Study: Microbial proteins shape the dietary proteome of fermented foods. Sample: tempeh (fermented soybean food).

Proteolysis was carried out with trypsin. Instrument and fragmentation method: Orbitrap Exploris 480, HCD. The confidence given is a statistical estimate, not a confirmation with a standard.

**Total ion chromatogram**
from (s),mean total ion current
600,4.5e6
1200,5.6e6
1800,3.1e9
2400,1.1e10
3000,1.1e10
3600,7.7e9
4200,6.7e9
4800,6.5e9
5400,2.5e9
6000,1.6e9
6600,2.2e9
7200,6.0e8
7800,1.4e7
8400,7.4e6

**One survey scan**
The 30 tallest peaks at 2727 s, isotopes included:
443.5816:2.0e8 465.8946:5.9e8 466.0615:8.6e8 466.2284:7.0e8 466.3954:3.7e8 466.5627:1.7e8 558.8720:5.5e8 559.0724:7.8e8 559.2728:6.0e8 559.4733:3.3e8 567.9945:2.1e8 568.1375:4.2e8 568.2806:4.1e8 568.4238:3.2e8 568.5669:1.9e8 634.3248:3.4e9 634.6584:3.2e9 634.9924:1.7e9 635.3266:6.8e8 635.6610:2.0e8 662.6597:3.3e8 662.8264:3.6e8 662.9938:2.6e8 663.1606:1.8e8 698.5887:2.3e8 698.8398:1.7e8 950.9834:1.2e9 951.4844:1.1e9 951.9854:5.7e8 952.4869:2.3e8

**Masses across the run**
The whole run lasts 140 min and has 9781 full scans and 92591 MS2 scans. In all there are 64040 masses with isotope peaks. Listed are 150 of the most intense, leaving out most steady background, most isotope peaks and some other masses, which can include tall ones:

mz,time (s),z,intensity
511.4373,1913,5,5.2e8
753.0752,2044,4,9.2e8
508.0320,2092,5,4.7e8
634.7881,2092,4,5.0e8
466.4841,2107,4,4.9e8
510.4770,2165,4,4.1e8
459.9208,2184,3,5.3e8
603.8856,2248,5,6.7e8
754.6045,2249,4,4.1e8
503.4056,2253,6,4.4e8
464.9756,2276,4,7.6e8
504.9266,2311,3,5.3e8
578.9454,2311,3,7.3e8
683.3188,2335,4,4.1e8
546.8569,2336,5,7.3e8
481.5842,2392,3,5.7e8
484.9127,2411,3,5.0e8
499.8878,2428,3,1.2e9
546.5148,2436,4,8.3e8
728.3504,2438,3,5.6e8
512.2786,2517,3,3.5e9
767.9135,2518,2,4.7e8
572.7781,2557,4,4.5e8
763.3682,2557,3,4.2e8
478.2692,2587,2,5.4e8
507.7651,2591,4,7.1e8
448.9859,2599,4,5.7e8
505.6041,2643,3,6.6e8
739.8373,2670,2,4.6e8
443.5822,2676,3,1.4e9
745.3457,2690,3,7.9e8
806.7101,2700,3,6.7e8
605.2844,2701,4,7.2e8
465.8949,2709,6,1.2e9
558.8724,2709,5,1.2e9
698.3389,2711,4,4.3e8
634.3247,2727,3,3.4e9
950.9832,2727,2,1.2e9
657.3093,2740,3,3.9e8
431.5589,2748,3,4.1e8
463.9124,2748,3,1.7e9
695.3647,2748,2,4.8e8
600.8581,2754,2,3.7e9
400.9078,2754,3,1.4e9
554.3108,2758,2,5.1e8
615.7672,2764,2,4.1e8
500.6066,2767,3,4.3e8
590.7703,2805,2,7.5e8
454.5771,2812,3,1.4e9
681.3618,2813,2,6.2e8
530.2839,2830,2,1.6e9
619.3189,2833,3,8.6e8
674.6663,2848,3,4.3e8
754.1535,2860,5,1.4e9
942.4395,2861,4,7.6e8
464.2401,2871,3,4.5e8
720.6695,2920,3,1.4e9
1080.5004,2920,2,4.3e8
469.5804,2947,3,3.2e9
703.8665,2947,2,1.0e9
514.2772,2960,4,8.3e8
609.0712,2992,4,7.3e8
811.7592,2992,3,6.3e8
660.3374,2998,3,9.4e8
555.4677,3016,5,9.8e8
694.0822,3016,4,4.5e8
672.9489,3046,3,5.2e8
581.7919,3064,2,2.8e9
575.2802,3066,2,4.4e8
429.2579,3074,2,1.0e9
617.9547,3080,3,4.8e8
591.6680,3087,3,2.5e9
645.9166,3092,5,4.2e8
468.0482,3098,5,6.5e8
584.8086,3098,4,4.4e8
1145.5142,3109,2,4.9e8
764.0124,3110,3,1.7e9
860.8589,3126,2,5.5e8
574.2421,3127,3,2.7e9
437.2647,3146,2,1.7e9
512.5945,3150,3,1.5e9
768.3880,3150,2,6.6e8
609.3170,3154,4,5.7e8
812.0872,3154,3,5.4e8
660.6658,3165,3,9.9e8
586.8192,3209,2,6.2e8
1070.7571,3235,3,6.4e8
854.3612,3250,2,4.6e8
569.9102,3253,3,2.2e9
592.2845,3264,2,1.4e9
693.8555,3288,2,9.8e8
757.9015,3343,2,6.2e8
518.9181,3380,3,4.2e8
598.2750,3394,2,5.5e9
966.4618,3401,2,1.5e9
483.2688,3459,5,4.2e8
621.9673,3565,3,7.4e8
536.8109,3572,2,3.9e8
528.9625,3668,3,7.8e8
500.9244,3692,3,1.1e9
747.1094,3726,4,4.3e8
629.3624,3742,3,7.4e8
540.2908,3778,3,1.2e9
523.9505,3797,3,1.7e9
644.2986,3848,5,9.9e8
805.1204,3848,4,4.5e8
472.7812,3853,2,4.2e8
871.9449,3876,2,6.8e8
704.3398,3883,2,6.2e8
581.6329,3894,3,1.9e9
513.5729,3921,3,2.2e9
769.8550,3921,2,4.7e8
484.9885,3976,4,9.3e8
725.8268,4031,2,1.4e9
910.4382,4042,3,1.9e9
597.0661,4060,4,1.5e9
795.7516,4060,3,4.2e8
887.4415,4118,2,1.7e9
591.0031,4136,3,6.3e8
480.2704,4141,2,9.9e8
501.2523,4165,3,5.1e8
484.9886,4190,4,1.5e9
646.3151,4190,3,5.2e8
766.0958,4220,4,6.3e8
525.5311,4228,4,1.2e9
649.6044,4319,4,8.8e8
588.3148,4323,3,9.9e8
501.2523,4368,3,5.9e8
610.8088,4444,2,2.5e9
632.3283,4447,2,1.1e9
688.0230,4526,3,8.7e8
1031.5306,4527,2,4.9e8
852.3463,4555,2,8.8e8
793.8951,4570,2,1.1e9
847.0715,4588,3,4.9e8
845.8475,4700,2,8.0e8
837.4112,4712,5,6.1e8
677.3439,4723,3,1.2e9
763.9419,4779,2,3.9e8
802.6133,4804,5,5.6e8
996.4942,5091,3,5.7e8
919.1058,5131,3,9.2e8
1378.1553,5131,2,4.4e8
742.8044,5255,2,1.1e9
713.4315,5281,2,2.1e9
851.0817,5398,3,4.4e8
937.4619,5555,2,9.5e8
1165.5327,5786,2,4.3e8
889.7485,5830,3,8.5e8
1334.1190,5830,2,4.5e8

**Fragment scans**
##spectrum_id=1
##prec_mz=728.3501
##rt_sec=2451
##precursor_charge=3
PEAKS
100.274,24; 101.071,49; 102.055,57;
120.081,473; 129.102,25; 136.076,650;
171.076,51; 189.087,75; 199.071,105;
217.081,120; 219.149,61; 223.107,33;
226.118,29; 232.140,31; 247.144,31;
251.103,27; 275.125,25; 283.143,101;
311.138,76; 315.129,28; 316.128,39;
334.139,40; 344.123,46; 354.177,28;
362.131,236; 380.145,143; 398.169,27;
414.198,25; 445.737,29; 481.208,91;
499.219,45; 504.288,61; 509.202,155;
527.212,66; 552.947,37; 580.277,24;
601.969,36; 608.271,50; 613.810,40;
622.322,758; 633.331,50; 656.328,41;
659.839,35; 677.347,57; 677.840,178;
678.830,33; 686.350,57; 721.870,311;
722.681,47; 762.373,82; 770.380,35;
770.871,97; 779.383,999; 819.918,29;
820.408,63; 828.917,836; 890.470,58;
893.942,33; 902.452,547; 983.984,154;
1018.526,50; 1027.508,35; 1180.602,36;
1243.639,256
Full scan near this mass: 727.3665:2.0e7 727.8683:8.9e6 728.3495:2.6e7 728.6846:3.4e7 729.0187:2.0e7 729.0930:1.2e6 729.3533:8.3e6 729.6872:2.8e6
Explained peaks: y14(2+) at 779.383 | y15(2+) at 828.917 | y11(2+) at 622.322 | Imm-Y at 136.076 | y16(2+) at 902.452 | Imm-F at 120.081 | y13(2+) at 721.870 | y11 at 1243.639 | b3-H2O at 362.131 | y12-NH3(2+) at 677.840 | b4-H2O at 509.202 | y17(2+) at 983.984 | b3 at 380.145 | b2 at 217.081 | b2-H2O at 199.071 | int(YF-CO) at 283.143 | y14-NH3(2+) at 770.871 | y7 at 762.373 | int(YF) at 311.138 | a2 at 189.087 | b4 at 527.212 | y15-NH3(2+) at 820.408 | y5 at 504.288 | int(FV-CO) at 219.149 | y8 at 890.470 | y12(2+) at 686.350 | a1 at 102.055 | y12-H2O(2+) at 677.347 | y9 at 1018.526 | b5-H2O at 608.271 | y6 at 633.331 | Imm-Q at 101.071 | precursor-NH3(3+) at 722.681 | a4 at 499.219 | y17(3+) at 656.328 | y11-NH3(2+) at 613.810 | y16(3+) at 601.969 | y14-H2O(2+) at 770.380 | y18(2+) at 1027.508 | int(SY-CO) at 223.107 | y16-NH3(2+) at 893.942 | int(FV) at 247.144 | y2 at 232.140 | int(QP) at 226.118 | y8(2+) at 445.737 | y15-H2O(2+) at 819.918 | int(DAQ) at 315.129 | int(QPQ) at 354.177 | int(SY) at 251.103 | int(SYF) at 398.169 | int(VDAQ) at 414.198
Suggested sequence: ESYFVDAQPQQKEEGSKGR (confidence 0.99)

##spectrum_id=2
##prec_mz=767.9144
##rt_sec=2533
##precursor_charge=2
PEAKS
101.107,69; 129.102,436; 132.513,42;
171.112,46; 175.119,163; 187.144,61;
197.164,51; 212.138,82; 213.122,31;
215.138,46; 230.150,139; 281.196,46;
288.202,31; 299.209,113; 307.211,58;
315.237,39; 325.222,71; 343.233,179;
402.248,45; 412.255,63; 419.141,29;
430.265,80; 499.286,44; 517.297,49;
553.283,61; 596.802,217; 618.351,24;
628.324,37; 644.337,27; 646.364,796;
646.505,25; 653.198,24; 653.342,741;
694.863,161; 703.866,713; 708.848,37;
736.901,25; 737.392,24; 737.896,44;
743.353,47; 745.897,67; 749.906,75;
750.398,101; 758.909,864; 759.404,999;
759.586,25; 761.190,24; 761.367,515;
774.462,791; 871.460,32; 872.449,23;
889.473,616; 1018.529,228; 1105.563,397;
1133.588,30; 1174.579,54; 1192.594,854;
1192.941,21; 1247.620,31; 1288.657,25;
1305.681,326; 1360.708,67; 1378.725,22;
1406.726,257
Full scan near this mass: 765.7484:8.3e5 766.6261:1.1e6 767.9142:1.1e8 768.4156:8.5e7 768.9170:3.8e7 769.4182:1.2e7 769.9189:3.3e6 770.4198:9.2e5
Explained peaks: precursor-NH3(2+) at 759.404 | precursor-H2O(2+) at 758.909 | y10 at 1192.594 | y5 at 646.364 | y6 at 774.462 | y11(2+) at 653.342 | y12(2+) at 703.866 | b7 at 761.367 | y9 at 1105.563 | y11 at 1305.681 | y12 at 1406.726 | y8 at 1018.529 | y10(2+) at 596.802 | b3 at 343.233 | y1 at 175.119 | y12-H2O(2+) at 694.863 | b2 at 230.150 | b2-H2O at 212.138 | b4 at 430.265 | b3-H2O at 325.222 | a1 at 101.107 | b12 at 1360.708 | b4-H2O at 412.255 | y9(2+) at 553.283 | int(TI-CO) at 187.144 | y10-H2O at 1174.579 | b5 at 517.297 | b7-H2O at 743.353 | int(TI) at 215.138 | y3 at 402.248 | b5-H2O at 499.286 | a3 at 315.237 | b6-H2O at 628.324 | b2-NH3 at 213.122 | b11 at 1247.620 | y2 at 288.202 | b10 at 1133.588 | int(SSED) at 419.141 | y11-H2O(2+) at 644.337 | y11-NH3 at 1288.657
Suggested sequence: KTISSEDKPFNLR (confidence 0.99)

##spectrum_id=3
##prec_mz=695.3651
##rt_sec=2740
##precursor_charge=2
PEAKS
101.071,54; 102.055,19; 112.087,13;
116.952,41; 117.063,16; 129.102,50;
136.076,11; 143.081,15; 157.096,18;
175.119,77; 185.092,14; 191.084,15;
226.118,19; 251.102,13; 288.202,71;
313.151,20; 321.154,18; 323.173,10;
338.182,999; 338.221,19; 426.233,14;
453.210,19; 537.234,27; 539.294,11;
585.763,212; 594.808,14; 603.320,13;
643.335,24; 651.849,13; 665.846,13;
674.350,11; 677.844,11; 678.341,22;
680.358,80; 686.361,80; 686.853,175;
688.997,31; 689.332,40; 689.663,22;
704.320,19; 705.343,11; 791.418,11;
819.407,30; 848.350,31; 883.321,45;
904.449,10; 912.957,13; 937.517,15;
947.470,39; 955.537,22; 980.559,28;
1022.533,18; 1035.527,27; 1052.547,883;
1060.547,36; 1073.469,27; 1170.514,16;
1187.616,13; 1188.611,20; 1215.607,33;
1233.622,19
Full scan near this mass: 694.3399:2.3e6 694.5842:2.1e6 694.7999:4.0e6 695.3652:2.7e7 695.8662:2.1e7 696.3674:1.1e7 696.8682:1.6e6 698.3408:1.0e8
Explained peaks: y2 at 338.182 | b9 at 1052.547 | precursor-NH3(2+) at 686.853 | precursor-H2O(2+) at 686.361 | y1 at 175.119 | Imm-Q at 101.071 | y7-NH3 at 947.470 | y8-NH3 at 1060.547 | b10 at 1215.607 | y6-NH3 at 819.407 | b9-NH3 at 1035.527 | y10-NH3(2+) at 643.335 | y9-NH3 at 1188.611 | b3 at 313.151 | y3 at 453.210 | int(PQ) at 226.118 | a2 at 157.096 | y2-NH3 at 321.154 | b8 at 937.517 | b4 at 426.233 | y9-NH3(2+) at 594.808 | b2 at 185.092 | y9-H2O at 1187.616 | Imm-R-NH3 at 112.087 | y10(2+) at 651.849 | y9(2+) at 603.320 | Imm-Y at 136.076 | y8(2+) at 539.294
Suggested sequence: SPQLQNLRDYR (confidence 0.99)

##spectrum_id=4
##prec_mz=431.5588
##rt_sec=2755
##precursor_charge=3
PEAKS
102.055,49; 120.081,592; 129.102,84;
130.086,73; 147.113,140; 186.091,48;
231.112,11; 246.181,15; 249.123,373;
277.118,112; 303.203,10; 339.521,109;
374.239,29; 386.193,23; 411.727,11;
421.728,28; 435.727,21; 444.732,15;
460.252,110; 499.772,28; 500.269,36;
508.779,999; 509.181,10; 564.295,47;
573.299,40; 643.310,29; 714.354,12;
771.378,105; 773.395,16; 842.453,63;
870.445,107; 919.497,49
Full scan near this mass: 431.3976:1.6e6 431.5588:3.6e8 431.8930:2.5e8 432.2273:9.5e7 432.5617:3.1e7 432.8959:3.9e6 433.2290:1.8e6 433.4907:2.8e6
Explained peaks: y9(2+) at 508.779 | Imm-F at 120.081 | a2 at 249.123 | y1 at 147.113 | b2 at 277.118 | y8(2+) at 460.252 | y9(3+) at 339.521 | y1-H2O at 129.102 | y1-NH3 at 130.086 | y8 at 919.497 | Imm-E at 102.055 | y10-H2O(2+) at 564.295 | y10(2+) at 573.299 | y9-NH3(2+) at 500.269 | y4 at 374.239 | y9-H2O(2+) at 499.772 | y2 at 246.181 | int(PPRYEA) at 714.354 | y7(2+) at 411.727 | y3 at 303.203
Suggested sequence: FEPPRYEAGVK (confidence 0.99)

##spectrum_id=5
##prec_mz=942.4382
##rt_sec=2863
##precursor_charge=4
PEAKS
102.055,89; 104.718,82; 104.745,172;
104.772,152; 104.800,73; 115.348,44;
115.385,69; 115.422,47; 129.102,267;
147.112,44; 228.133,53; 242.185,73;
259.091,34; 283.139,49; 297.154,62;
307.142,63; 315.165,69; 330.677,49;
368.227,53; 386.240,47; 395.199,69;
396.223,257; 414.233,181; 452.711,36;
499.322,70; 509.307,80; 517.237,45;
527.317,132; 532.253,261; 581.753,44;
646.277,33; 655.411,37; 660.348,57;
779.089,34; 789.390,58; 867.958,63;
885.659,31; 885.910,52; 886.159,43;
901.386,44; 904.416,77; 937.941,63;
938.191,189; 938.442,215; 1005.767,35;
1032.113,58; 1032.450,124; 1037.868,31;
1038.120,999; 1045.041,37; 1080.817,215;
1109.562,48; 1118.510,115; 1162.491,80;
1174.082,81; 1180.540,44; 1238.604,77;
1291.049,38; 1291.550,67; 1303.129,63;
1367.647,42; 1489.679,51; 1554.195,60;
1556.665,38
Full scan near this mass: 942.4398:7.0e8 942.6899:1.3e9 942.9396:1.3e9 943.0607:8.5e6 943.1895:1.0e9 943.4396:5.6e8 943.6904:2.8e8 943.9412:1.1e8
Explained peaks: y25(3+) at 1038.120 | y1-H2O at 129.102 | y4 at 532.253 | b5-H2O at 396.223 | y26(3+) at 1080.817 | precursor-H2O(4+)+2i at 938.442 | precursor-H2O(4+)+i at 938.191 | b5 at 414.233 | b6 at 527.317 | y27(3+) at 1118.510 | Imm-E at 102.055 | b21(2+) at 1174.082 | b6-H2O at 509.307 | y9 at 1162.491 | b22(2+) at 1238.604 | y7 at 904.416 | int(IK) at 242.185 | a6 at 499.322 | b4 at 315.165 | y6(2+) at 395.199 | y10 at 1291.550 | precursor-H2O(4+) at 937.941 | b23(2+) at 1303.129 | b16(2+) at 867.958 | y2 at 307.142 | b4-H2O at 297.154 | b27(2+) at 1554.195 | y6 at 789.390 | y5 at 660.348 | b3 at 228.133 | b8-NH3(2+) at 368.227 | y29(4+)+i at 885.910 | b26(2+) at 1489.679 | y5(2+) at 330.677 | b20(2+) at 1109.562 | a5 at 386.240 | y8(2+) at 517.237 | y1 at 147.112 | y9(2+) at 581.753 | y21(3+) at 901.386 | y29(3+) at 1180.540 | y29(4+)+2i at 886.159 | b24(2+) at 1367.647 | y25(2+) at 1556.665 | b19(2+) at 1045.041 | b7 at 655.411 | y7(2+) at 452.711 | y24(3+) at 1005.767 | int(EE) at 259.091 | y10(2+) at 646.277 | y29(4+) at 885.659
Suggested sequence: GGLSVIKPPTDEQQQRPQEEEEEEEDEKPQC(cam)K (confidence 0.99)

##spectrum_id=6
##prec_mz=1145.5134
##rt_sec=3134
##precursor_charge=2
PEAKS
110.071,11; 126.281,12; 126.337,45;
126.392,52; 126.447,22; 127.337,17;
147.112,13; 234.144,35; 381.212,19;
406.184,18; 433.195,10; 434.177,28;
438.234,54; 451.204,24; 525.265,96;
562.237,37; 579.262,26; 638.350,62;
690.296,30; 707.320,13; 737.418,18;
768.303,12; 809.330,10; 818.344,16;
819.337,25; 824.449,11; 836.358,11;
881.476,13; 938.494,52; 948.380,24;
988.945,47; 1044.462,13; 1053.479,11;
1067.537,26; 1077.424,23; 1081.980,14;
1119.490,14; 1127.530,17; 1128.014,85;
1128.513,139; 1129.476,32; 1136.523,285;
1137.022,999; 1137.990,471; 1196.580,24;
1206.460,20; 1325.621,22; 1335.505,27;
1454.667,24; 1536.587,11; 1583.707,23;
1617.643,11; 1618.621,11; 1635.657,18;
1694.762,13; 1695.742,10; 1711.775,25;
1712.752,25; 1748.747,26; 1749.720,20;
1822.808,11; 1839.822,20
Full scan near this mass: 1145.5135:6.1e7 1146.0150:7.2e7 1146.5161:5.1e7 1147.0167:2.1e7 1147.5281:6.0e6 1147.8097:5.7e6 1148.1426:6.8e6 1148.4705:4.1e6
Explained peaks: y5 at 525.265 | y6 at 638.350 | y4 at 438.234 | y10 at 938.494 | y18(2+) at 988.945 | b5-NH3 at 562.237 | y2 at 234.144 | b6-NH3 at 690.296 | b4-NH3 at 434.177 | b11-NH3 at 1335.505 | b16-NH3 at 1748.747 | b5 at 579.262 | y11 at 1067.537 | y16 at 1711.775 | b7-NH3 at 819.337 | b8-NH3 at 948.380 | y14 at 1454.667 | y12 at 1196.580 | b4 at 451.204 | y15 at 1583.707 | b9-NH3 at 1077.424 | y13 at 1325.621 | b10-NH3 at 1206.460 | y17 at 1839.822 | y3 at 381.212 | b15-NH3 at 1635.657 | y7 at 737.418 | y19-NH3(2+) at 1044.462 | y9 at 881.476 | y1 at 147.112 | b6 at 707.320 | b14-H2O(2+) at 768.303 | y8 at 824.449 | b14-NH3 at 1536.587 | Imm-H at 110.071 | y17-NH3 at 1822.808 | b7 at 836.358 | b4-H2O at 433.195
Suggested sequence: QGQHQQEEEEEGGSVLSGFSK (confidence 0.99)

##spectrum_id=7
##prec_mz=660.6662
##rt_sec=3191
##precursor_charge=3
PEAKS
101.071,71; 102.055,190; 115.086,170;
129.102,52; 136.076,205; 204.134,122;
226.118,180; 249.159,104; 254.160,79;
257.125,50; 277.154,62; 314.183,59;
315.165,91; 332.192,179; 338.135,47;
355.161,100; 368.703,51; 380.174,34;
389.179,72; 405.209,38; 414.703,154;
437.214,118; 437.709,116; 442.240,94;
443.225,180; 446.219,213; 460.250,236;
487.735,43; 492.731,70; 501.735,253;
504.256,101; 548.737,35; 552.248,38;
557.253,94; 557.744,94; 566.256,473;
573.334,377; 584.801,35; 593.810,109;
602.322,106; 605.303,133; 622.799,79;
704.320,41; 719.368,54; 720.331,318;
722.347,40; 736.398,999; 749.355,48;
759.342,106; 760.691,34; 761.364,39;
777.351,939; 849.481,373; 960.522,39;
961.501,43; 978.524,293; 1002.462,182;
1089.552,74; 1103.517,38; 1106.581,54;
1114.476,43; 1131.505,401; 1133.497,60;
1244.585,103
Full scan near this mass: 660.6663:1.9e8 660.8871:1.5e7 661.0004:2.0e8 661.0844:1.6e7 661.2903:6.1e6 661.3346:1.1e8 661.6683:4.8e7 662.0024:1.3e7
Explained peaks: y6 at 736.398 | b7 at 777.351 | b10(2+) at 566.256 | b10 at 1131.505 | y5 at 573.334 | y7 at 849.481 | b6 at 720.331 | y8 at 978.524 | b9(2+) at 501.735 | y4 at 460.250 | Imm-Y at 136.076 | Imm-E at 102.055 | b9 at 1002.462 | int(PQ) at 226.118 | y4-NH3 at 443.225 | y3 at 332.192 | b5 at 605.303 | y2 at 204.134 | b8(2+) at 437.709 | y10-NH3(2+) at 593.810 | y10(2+) at 602.322 | b7-H2O at 759.342 | int(IY-CO) at 249.159 | b11 at 1244.585 | b4 at 504.256 | int(PQE) at 355.161 | b10-H2O(2+) at 557.253 | y4-H2O at 442.240 | b10-NH3(2+) at 557.744 | y3-NH3 at 315.165 | b2 at 254.160 | b11(2+) at 622.799 | y9-NH3 at 1089.552 | b7(2+) at 389.179 | Imm-Q at 101.071 | b9-H2O(2+) at 492.731 | int(IY) at 277.154 | y3-H2O at 314.183 | y9 at 1106.581 | y6-NH3 at 719.368 | y1-H2O at 129.102 | y6(2+) at 368.703 | int(QQ) at 257.125 | a7 at 749.355 | b10-NH3 at 1114.476 | y8-NH3 at 961.501 | y8-H2O at 960.522 | a10 at 1103.517 | b7-H2O(2+) at 380.174
Suggested sequence: RPSYTN(deam)GPQEIYIQQGK (confidence 0.99)

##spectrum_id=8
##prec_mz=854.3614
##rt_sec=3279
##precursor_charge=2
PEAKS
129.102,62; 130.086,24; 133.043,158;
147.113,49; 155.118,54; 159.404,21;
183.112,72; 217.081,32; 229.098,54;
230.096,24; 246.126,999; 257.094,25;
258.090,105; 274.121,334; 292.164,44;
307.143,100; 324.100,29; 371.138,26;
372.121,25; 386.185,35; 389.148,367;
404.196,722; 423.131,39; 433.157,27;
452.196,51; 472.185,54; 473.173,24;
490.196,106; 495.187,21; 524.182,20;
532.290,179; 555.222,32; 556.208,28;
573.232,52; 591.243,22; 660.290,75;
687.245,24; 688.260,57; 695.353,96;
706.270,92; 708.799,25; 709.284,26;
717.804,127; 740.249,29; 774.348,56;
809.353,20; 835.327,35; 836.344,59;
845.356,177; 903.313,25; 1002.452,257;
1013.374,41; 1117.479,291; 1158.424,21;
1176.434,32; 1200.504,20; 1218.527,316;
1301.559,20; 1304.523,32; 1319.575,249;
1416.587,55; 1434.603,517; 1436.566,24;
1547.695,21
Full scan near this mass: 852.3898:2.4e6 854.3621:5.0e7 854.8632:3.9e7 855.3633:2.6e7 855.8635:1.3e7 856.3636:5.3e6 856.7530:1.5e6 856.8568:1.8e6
Explained peaks: a2 at 246.126 | y3 at 404.196 | y11 at 1434.603 | b3 at 389.148 | b2 at 274.121 | y9 at 1218.527 | y8 at 1117.479 | y7 at 1002.452 | y10 at 1319.575 | y4 at 532.290 | precursor-H2O(2+) at 845.356 | a1 at 133.043 | y11(2+) at 717.804 | b4 at 490.196 | int(PC(cam)) at 258.090 | y2 at 307.143 | y5 at 695.353 | b6 at 706.270 | y10(2+) at 660.290 | y1-H2O at 129.102 | b6-H2O at 688.260 | y12(2+) at 774.348 | y11-H2O at 1416.587 | b4-H2O at 472.185 | b5-H2O at 573.232 | int(C(cam)YK) at 452.196 | y1 at 147.113 | int(YK) at 292.164 | b8 at 1013.374 | int(DFC(cam)) at 423.131 | b7-H2O at 835.327 | y3-H2O at 386.185 | int(DT) at 217.081 | b10 at 1304.523 | b9 at 1176.434 | int(C(cam)Y) at 324.100 | int(DTTD) at 433.157 | y11-NH3(2+) at 709.284 | b3-H2O at 371.138 | y11-H2O(2+) at 708.799 | y1-NH3 at 130.086 | int(PC(cam)-CO) at 230.096 | b5 at 591.243 | y12 at 1547.695 | b9-H2O at 1158.424 | int(TDFC(cam)) at 524.182 | y10-H2O at 1301.559
Suggested sequence: C(cam)LDTTDFC(cam)YKPC(cam)K (confidence 0.99)

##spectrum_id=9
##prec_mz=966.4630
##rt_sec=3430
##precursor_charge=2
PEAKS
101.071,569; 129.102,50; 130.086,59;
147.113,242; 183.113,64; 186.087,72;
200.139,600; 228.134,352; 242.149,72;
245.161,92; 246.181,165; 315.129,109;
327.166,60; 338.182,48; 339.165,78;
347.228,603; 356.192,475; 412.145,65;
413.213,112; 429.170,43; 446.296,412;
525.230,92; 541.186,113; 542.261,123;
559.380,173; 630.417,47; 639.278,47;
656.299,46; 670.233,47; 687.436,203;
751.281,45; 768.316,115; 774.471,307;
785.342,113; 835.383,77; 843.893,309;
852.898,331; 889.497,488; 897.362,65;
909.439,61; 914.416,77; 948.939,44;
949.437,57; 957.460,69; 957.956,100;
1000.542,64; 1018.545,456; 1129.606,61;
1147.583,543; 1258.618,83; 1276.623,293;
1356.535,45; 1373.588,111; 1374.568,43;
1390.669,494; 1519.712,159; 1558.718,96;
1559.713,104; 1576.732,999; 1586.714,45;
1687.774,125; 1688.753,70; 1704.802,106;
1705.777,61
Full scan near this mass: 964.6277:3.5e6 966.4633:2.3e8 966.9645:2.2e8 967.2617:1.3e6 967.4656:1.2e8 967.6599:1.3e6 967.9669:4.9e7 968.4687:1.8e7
Explained peaks: y15 at 1576.732 | y3 at 347.228 | a2 at 200.139 | Imm-Q at 101.071 | y11 at 1147.583 | y13 at 1390.669 | y9 at 889.497 | b3 at 356.192 | y10 at 1018.545 | y4 at 446.296 | b2 at 228.134 | y16(2+) at 852.898 | y16-H2O(2+) at 843.893 | y8 at 774.471 | y12 at 1276.623 | y1 at 147.113 | y7 at 687.436 | y5 at 559.380 | y2 at 246.181 | y14 at 1519.712 | y16-NH3 at 1687.774 | b5 at 542.261 | b7-NH3 at 768.316 | b7 at 785.342 | b4 at 413.213 | int(QGE) at 315.129 | y16 at 1704.802 | y15-NH3 at 1559.713 | precursor-NH3(2+) at 957.956 | y15-H2O at 1558.718 | b5-NH3 at 525.230 | y12-H2O at 1258.618 | b3-NH3 at 339.165 | int(LQ) at 242.149 | int(QG) at 186.087 | precursor-H2O(2+) at 957.460 | b8-NH3 at 897.362 | y17(2+) at 909.439 | y1-NH3 at 130.086 | y1-H2O at 129.102 | b3-H2O at 338.182 | b6-NH3 at 639.278 | y6 at 630.417 | b6 at 656.299 | int(QGEN) at 429.170
Suggested sequence: NLQGENEEEDSGAIVTVK (confidence 0.99)

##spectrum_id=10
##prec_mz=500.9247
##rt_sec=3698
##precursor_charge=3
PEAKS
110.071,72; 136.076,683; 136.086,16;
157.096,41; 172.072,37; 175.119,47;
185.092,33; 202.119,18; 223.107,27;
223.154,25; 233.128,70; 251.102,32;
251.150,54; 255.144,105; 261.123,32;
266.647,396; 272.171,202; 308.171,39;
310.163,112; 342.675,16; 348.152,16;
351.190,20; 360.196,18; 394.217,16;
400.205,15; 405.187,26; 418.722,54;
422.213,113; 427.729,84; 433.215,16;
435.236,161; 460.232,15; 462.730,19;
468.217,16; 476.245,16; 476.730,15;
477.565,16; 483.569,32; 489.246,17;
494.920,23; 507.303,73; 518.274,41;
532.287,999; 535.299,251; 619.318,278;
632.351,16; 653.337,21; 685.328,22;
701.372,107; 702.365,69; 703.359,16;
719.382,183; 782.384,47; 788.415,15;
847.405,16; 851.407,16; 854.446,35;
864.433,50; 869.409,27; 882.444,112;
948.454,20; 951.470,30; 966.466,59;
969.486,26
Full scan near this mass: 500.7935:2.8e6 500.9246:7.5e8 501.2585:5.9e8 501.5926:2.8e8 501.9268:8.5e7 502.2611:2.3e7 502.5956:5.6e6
Explained peaks: y4 at 532.287 | Imm-Y at 136.076 | y4(2+) at 266.647 | y5 at 619.318 | b5 at 535.299 | y2 at 272.171 | b7 at 719.382 | y3 at 435.236 | b4 at 422.213 | y5(2+) at 310.163 | b8 at 882.444 | b7-H2O at 701.372 | y2-NH3 at 255.144 | a5 at 507.303 | Imm-H at 110.071 | int(PY-CO) at 233.128 | y8 at 966.466 | int(LH) at 251.150 | b8-H2O at 864.433 | y1 at 175.119 | y6 at 782.384 | int(PS-CO) at 157.096 | b5-NH3 at 518.274 | int(GLH) at 308.171 | b2 at 172.072 | a8 at 854.446 | int(PS) at 185.092 | int(SY) at 251.102 | int(PY) at 261.123 | b9-H2O at 951.470 | y7 at 869.409 | int(SY-CO) at 223.107 | b9 at 969.486 | b4-NH3 at 405.187 | int(LH-CO) at 223.154 | precursor-H2O(3+) at 494.920 | y8-H2O at 948.454 | b7-H2O(2+) at 351.190 | b7(2+) at 360.196 | y7-H2O at 851.407 | int(PSY) at 348.152 | b6 at 632.351 | b8-NH3(2+) at 433.215 | a4 at 394.217 | b9-NH3(2+) at 476.730
Suggested sequence: NGLHLPSYSPYPR (confidence 0.99)

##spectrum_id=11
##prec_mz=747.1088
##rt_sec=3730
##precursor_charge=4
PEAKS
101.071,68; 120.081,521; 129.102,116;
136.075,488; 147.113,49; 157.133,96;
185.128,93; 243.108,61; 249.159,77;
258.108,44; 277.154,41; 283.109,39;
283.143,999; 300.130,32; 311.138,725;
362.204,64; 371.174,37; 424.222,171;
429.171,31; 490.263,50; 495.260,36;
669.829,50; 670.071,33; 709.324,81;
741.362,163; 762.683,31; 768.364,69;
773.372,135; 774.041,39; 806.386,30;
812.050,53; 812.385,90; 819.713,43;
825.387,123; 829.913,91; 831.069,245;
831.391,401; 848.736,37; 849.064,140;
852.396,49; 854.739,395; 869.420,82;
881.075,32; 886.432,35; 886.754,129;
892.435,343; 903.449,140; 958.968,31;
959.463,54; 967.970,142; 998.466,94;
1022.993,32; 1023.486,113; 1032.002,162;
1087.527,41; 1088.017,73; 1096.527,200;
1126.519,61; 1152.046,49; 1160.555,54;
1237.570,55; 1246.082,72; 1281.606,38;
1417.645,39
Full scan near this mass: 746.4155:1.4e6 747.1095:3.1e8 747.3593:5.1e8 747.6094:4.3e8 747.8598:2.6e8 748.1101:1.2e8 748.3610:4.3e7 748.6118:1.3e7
Explained peaks: a2 at 283.143 | b2 at 311.138 | Imm-F at 120.081 | Imm-Y at 136.075 | y22(3+) at 854.739 | y23(3+) at 892.435 | y21(3+) at 831.069 | y18(2+) at 1096.527 | b3 at 424.222 | y7 at 741.362 | y17(2+) at 1032.002 | y16(2+) at 967.970 | y15(2+) at 903.449 | y13(2+) at 773.372 | y1-H2O at 129.102 | y17-NH3(2+) at 1023.486 | int(LA-CO) at 157.133 | y9 at 998.466 | int(LA) at 185.128 | y14(2+) at 829.913 | y20(3+)+i at 812.385 | y8 at 869.420 | y12(2+) at 709.324 | int(YL-CO) at 249.159 | y18-NH3(2+) at 1088.017 | y21(2+) at 1246.082 | Imm-Q at 101.071 | y3 at 362.204 | y10 at 1126.519 | int(NQ) at 243.108 | y11-NH3 at 1237.570 | y19(2+) at 1160.555 | y16-NH3(2+) at 959.463 | y20(3+) at 812.050 | y4 at 490.263 | y19-NH3(2+) at 1152.046 | y8-NH3 at 852.396 | y1 at 147.113 | int(QE) at 258.108 | y18-H2O(2+) at 1087.527 | int(YL) at 277.154 | y19(3+) at 774.041 | y12 at 1417.645 | y22(2+) at 1281.606 | b4 at 495.260 | y17-H2O(2+) at 1022.993 | int(GNQ) at 300.130 | int(GNQE) at 429.171 | y16-H2O(2+) at 958.968
Suggested sequence: FYLAGNQEQEFLKYQQEQGGHQSQK (confidence 0.99)

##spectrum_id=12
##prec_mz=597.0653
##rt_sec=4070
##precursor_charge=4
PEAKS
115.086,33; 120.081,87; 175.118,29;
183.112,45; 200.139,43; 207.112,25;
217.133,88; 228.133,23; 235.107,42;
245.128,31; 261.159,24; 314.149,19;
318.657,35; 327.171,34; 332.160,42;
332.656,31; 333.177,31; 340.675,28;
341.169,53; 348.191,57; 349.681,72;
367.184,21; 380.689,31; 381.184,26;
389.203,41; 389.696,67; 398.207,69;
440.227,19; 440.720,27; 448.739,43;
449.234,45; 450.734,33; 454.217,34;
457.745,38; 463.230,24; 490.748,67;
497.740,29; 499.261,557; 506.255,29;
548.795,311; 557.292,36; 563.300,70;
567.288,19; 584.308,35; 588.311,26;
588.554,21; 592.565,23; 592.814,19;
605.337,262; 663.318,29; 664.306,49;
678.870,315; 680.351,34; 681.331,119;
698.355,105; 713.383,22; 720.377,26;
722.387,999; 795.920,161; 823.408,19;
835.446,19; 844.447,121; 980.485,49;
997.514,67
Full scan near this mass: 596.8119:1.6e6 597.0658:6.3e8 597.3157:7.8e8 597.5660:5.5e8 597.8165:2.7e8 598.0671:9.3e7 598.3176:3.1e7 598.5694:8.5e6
Explained peaks: y12(2+) at 722.387 | y8(2+) at 499.261 | y11(2+) at 678.870 | y9(2+) at 548.795 | y10(2+) at 605.337 | y13(2+) at 795.920 | y14(2+) at 844.447 | b6-NH3 at 681.331 | b6 at 698.355 | int(PF-CO) at 217.133 | Imm-F at 120.081 | b6(2+) at 349.681 | y14(3+) at 563.300 | b7(2+) at 398.207 | y8 at 997.514 | y8-NH3(2+) at 490.748 | b7-NH3(2+) at 389.696 | int(SFL) at 348.191 | b6-NH3(2+) at 341.169 | y8-NH3 at 980.485 | a2 at 200.139 | int(FS) at 235.107 | int(PFS) at 332.160 | b7-H2O(2+) at 389.203 | b5 at 584.308 | b6-H2O at 680.351 | y7(2+) at 450.734 | y8(3+) at 333.177 | int(PF) at 245.128 | y1 at 175.118 | b9-H2O(2+) at 506.255 | b6-H2O(2+) at 340.675 | int(FS-CO) at 207.112 | int(FL) at 261.159 | b8-NH3(2+) at 463.230 | precursor-H2O(4+) at 592.565 | b2 at 228.133 | y12-H2O(2+) at 713.383 | y14-H2O(2+) at 835.446 | precursor-H2O(4+)+i at 592.814 | int(PFS-H2O) at 314.149 | b5-NH3 at 567.288
Suggested sequence: QVKNNNPFSFLVPPQESQRR (confidence 0.99)

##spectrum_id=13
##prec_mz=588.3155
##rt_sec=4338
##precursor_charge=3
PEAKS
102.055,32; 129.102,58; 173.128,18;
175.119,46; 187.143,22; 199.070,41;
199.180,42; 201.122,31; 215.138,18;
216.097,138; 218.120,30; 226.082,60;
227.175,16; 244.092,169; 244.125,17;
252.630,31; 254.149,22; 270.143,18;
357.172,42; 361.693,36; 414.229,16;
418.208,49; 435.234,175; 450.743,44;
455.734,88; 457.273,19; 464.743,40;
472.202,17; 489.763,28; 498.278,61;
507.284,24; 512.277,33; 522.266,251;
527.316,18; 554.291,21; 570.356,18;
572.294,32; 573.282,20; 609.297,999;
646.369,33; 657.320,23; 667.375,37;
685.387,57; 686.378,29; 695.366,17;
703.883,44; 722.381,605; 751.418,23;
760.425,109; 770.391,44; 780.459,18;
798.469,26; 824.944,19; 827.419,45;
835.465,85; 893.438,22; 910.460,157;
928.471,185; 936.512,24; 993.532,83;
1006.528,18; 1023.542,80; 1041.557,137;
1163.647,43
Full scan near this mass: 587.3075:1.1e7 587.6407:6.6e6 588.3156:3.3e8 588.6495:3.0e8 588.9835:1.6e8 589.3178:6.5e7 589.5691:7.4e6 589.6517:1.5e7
Explained peaks: y5 at 609.297 | y6 at 722.381 | y4 at 522.266 | b9 at 928.471 | y3 at 435.234 | b2 at 244.092 | b9-H2O at 910.460 | a2 at 216.097 | b10 at 1041.557 | y14(2+) at 760.425 | b9-H2O(2+) at 455.734 | y7 at 835.465 | y9 at 993.532 | b10-H2O at 1023.542 | b2-H2O at 226.082 | y3-NH3 at 418.208 | y1 at 175.119 | b8 at 827.419 | y13(2+) at 703.883 | y11 at 1163.647 | b3 at 357.172 | int(II-CO) at 199.180 | b9(2+) at 464.743 | y6(2+) at 361.693 | y12(2+) at 646.369 | b10-H2O(2+) at 512.277 | Imm-E at 102.055 | y4-H2O(2+) at 252.630 | int(IS) at 201.122 | y3(2+) at 218.120 | y8 at 936.512 | y14(3+) at 507.284 | b6 at 657.320 | y14-H2O(2+) at 751.418 | int(TI-CO) at 187.143 | y15(2+) at 824.944 | int(TI) at 215.138 | int(IS-CO) at 173.128 | y13-NH3(2+) at 695.366 | b4 at 472.202 | int(II) at 227.175
Suggested sequence: NELDKGIGTIISSPYR (confidence 0.99)

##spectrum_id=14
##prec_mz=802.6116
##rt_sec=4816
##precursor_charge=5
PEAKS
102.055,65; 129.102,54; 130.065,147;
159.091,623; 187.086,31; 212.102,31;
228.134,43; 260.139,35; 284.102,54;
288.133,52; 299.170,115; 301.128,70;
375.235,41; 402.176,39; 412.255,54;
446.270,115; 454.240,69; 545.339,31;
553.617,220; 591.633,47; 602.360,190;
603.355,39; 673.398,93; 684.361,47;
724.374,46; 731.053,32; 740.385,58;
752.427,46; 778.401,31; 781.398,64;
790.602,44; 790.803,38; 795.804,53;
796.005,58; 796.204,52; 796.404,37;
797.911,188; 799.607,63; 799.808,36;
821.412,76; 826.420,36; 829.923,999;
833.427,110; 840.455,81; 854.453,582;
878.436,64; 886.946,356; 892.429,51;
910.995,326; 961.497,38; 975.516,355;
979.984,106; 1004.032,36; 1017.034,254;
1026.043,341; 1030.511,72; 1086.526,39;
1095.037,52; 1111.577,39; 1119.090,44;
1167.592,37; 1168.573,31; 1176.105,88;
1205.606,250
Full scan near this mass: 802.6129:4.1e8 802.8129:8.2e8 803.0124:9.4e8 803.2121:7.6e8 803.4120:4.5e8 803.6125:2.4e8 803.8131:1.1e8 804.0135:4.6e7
Explained peaks: y15(2+) at 829.923 | Imm-W at 159.091 | b16(2+) at 854.453 | y16(2+) at 886.946 | b18(2+) at 975.516 | b19(2+) at 1026.043 | b17(2+) at 910.995 | b19-H2O(2+) at 1017.034 | y11 at 1205.606 | y15(3+) at 553.617 | y6 at 602.360 | b15(2+) at 797.911 | b3 at 299.170 | y4 at 446.270 | y8 at 833.427 | y17(2+) at 979.984 | y7 at 673.398 | b21(2+) at 1176.105 | y15-NH3(2+) at 821.412 | y18(2+) at 1030.511 | int(WN) at 301.128 | int(PNNK) at 454.240 | Imm-E at 102.055 | y14(2+) at 781.398 | y16-NH3(2+) at 878.436 | b4 at 412.255 | y19(2+) at 1095.037 | int(TW) at 288.133 | b19(3+) at 684.361 | y16(3+) at 591.633 | y13(2+) at 724.374 | b7 at 752.427 | b2 at 228.134 | y3 at 375.235 | int(TWN) at 402.176 | b21-NH3(2+) at 1167.592 | int(TW-CO) at 260.139 | int(NP) at 212.102 | y5 at 545.339
Suggested sequence: LNALKPDNRIESEGGLIETWNPNNKPFQC(cam)AGVALSR (confidence 0.99)

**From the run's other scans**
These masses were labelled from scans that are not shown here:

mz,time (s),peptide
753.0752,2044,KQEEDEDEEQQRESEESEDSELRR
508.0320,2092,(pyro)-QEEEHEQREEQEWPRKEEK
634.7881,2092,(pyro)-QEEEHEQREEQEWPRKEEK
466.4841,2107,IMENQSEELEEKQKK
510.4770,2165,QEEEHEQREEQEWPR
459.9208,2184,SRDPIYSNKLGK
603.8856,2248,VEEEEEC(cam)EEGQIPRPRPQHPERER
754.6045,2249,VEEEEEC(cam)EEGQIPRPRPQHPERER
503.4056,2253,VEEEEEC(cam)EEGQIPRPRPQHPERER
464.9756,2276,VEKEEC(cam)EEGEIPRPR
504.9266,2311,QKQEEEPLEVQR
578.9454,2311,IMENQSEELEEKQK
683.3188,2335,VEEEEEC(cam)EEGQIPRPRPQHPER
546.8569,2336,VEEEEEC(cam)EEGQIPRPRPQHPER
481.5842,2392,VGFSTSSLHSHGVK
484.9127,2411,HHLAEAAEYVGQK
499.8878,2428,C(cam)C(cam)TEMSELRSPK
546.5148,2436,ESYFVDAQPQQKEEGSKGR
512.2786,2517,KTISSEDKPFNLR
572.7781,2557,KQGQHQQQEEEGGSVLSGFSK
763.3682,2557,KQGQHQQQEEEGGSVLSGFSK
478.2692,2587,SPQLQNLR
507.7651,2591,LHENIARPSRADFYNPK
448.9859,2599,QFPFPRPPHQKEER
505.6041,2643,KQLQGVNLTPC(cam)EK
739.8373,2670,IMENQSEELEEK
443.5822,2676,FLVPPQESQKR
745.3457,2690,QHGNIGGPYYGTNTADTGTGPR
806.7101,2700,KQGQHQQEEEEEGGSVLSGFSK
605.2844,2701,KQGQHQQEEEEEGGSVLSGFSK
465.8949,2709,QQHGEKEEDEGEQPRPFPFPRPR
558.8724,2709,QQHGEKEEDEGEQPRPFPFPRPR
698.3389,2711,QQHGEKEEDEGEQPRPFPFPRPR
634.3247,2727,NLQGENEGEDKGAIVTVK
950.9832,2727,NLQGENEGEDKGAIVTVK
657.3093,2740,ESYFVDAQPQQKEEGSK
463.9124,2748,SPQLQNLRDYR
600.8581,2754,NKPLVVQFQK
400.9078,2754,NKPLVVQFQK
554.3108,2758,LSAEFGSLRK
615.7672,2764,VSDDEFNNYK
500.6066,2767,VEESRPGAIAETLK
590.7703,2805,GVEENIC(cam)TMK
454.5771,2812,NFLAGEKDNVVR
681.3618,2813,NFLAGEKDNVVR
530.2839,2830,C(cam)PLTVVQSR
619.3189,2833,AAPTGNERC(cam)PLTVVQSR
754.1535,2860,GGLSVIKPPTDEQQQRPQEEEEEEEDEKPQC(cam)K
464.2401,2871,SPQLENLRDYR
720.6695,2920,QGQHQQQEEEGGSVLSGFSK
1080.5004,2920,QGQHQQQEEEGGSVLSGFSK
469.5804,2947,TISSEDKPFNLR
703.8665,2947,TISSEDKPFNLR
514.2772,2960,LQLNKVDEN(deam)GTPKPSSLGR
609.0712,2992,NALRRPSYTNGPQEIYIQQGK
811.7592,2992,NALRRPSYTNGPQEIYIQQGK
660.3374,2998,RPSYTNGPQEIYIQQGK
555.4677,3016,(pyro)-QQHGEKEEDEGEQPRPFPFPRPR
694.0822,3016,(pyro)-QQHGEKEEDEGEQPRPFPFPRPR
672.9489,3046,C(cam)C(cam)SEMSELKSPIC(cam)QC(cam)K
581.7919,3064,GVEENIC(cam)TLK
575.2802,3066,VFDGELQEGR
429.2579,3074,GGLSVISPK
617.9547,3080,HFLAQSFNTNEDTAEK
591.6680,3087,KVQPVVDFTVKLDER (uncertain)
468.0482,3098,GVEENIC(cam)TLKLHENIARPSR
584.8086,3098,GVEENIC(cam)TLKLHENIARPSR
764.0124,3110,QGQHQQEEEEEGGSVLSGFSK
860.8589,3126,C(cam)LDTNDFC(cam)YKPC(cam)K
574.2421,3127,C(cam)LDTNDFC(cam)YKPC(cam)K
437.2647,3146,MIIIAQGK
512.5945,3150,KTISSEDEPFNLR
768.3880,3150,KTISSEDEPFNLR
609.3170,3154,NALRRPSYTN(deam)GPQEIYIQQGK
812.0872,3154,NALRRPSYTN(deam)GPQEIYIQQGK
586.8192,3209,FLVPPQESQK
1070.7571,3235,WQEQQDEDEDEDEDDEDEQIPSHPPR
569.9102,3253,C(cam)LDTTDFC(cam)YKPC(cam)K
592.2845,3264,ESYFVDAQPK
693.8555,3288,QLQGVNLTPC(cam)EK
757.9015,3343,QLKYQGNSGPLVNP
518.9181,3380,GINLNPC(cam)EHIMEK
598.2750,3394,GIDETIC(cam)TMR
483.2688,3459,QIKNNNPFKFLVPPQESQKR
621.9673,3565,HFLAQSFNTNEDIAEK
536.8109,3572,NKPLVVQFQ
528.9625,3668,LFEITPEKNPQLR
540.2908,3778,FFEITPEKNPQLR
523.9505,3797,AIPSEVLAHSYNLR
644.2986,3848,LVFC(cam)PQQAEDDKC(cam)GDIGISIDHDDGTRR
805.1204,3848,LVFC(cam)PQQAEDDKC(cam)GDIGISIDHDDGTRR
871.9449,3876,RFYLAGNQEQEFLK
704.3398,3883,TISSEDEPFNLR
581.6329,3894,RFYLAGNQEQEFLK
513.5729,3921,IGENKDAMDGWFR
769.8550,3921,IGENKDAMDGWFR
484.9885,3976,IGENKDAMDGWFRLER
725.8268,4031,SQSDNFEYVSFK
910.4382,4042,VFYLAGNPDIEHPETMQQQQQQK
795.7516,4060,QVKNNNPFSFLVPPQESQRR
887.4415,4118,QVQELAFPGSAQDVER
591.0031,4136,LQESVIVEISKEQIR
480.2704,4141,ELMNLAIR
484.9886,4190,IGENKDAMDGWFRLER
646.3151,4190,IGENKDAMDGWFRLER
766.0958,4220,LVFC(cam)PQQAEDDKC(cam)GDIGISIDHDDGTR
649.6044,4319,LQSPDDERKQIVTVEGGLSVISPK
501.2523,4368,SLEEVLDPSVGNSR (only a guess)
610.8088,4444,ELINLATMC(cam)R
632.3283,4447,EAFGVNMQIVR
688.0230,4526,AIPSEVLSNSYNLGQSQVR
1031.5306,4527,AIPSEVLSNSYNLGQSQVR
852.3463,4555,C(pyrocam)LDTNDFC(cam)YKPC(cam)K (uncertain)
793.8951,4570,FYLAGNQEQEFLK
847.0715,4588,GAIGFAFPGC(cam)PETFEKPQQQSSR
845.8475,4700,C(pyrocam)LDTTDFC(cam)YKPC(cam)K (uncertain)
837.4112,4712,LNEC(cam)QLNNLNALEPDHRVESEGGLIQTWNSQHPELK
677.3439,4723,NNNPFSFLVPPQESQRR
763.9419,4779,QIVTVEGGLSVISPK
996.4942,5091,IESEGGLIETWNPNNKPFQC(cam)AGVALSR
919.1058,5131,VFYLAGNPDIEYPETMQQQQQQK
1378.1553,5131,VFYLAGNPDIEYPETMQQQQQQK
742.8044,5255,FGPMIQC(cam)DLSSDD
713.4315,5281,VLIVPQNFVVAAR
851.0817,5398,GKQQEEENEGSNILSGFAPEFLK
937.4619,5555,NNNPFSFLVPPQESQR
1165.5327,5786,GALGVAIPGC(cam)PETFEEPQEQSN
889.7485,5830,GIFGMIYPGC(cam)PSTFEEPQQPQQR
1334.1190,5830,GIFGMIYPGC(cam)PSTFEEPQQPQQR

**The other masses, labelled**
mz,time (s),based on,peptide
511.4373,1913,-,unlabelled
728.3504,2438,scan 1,ESYFVDAQPQQKEEGSKGR
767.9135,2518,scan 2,KTISSEDKPFNLR
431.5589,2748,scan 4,FEPPRYEAGVK
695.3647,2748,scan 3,SPQLQNLRDYR
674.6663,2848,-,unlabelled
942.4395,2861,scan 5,GGLSVIKPPTDEQQQRPQEEEEEEEDEKPQC(cam)K
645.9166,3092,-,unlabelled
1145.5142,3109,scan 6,QGQHQQEEEEEGGSVLSGFSK
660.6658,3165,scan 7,RPSYTN(deam)GPQEIYIQQGK
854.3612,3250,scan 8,C(cam)LDTTDFC(cam)YKPC(cam)K
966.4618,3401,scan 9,NLQGENEEEDSGAIVTVK
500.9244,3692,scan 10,NGLHLPSYSPYPR
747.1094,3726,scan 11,FYLAGNQEQEFLKYQQEQGGHQSQK
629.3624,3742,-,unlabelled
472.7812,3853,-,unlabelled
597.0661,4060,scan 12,QVKNNNPFSFLVPPQESQRR
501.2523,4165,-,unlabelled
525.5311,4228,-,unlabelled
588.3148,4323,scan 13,NELDKGIGTIISSPYR
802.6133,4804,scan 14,LNALKPDNRIESEGGLIETWNPNNKPFQC(cam)AGVALSR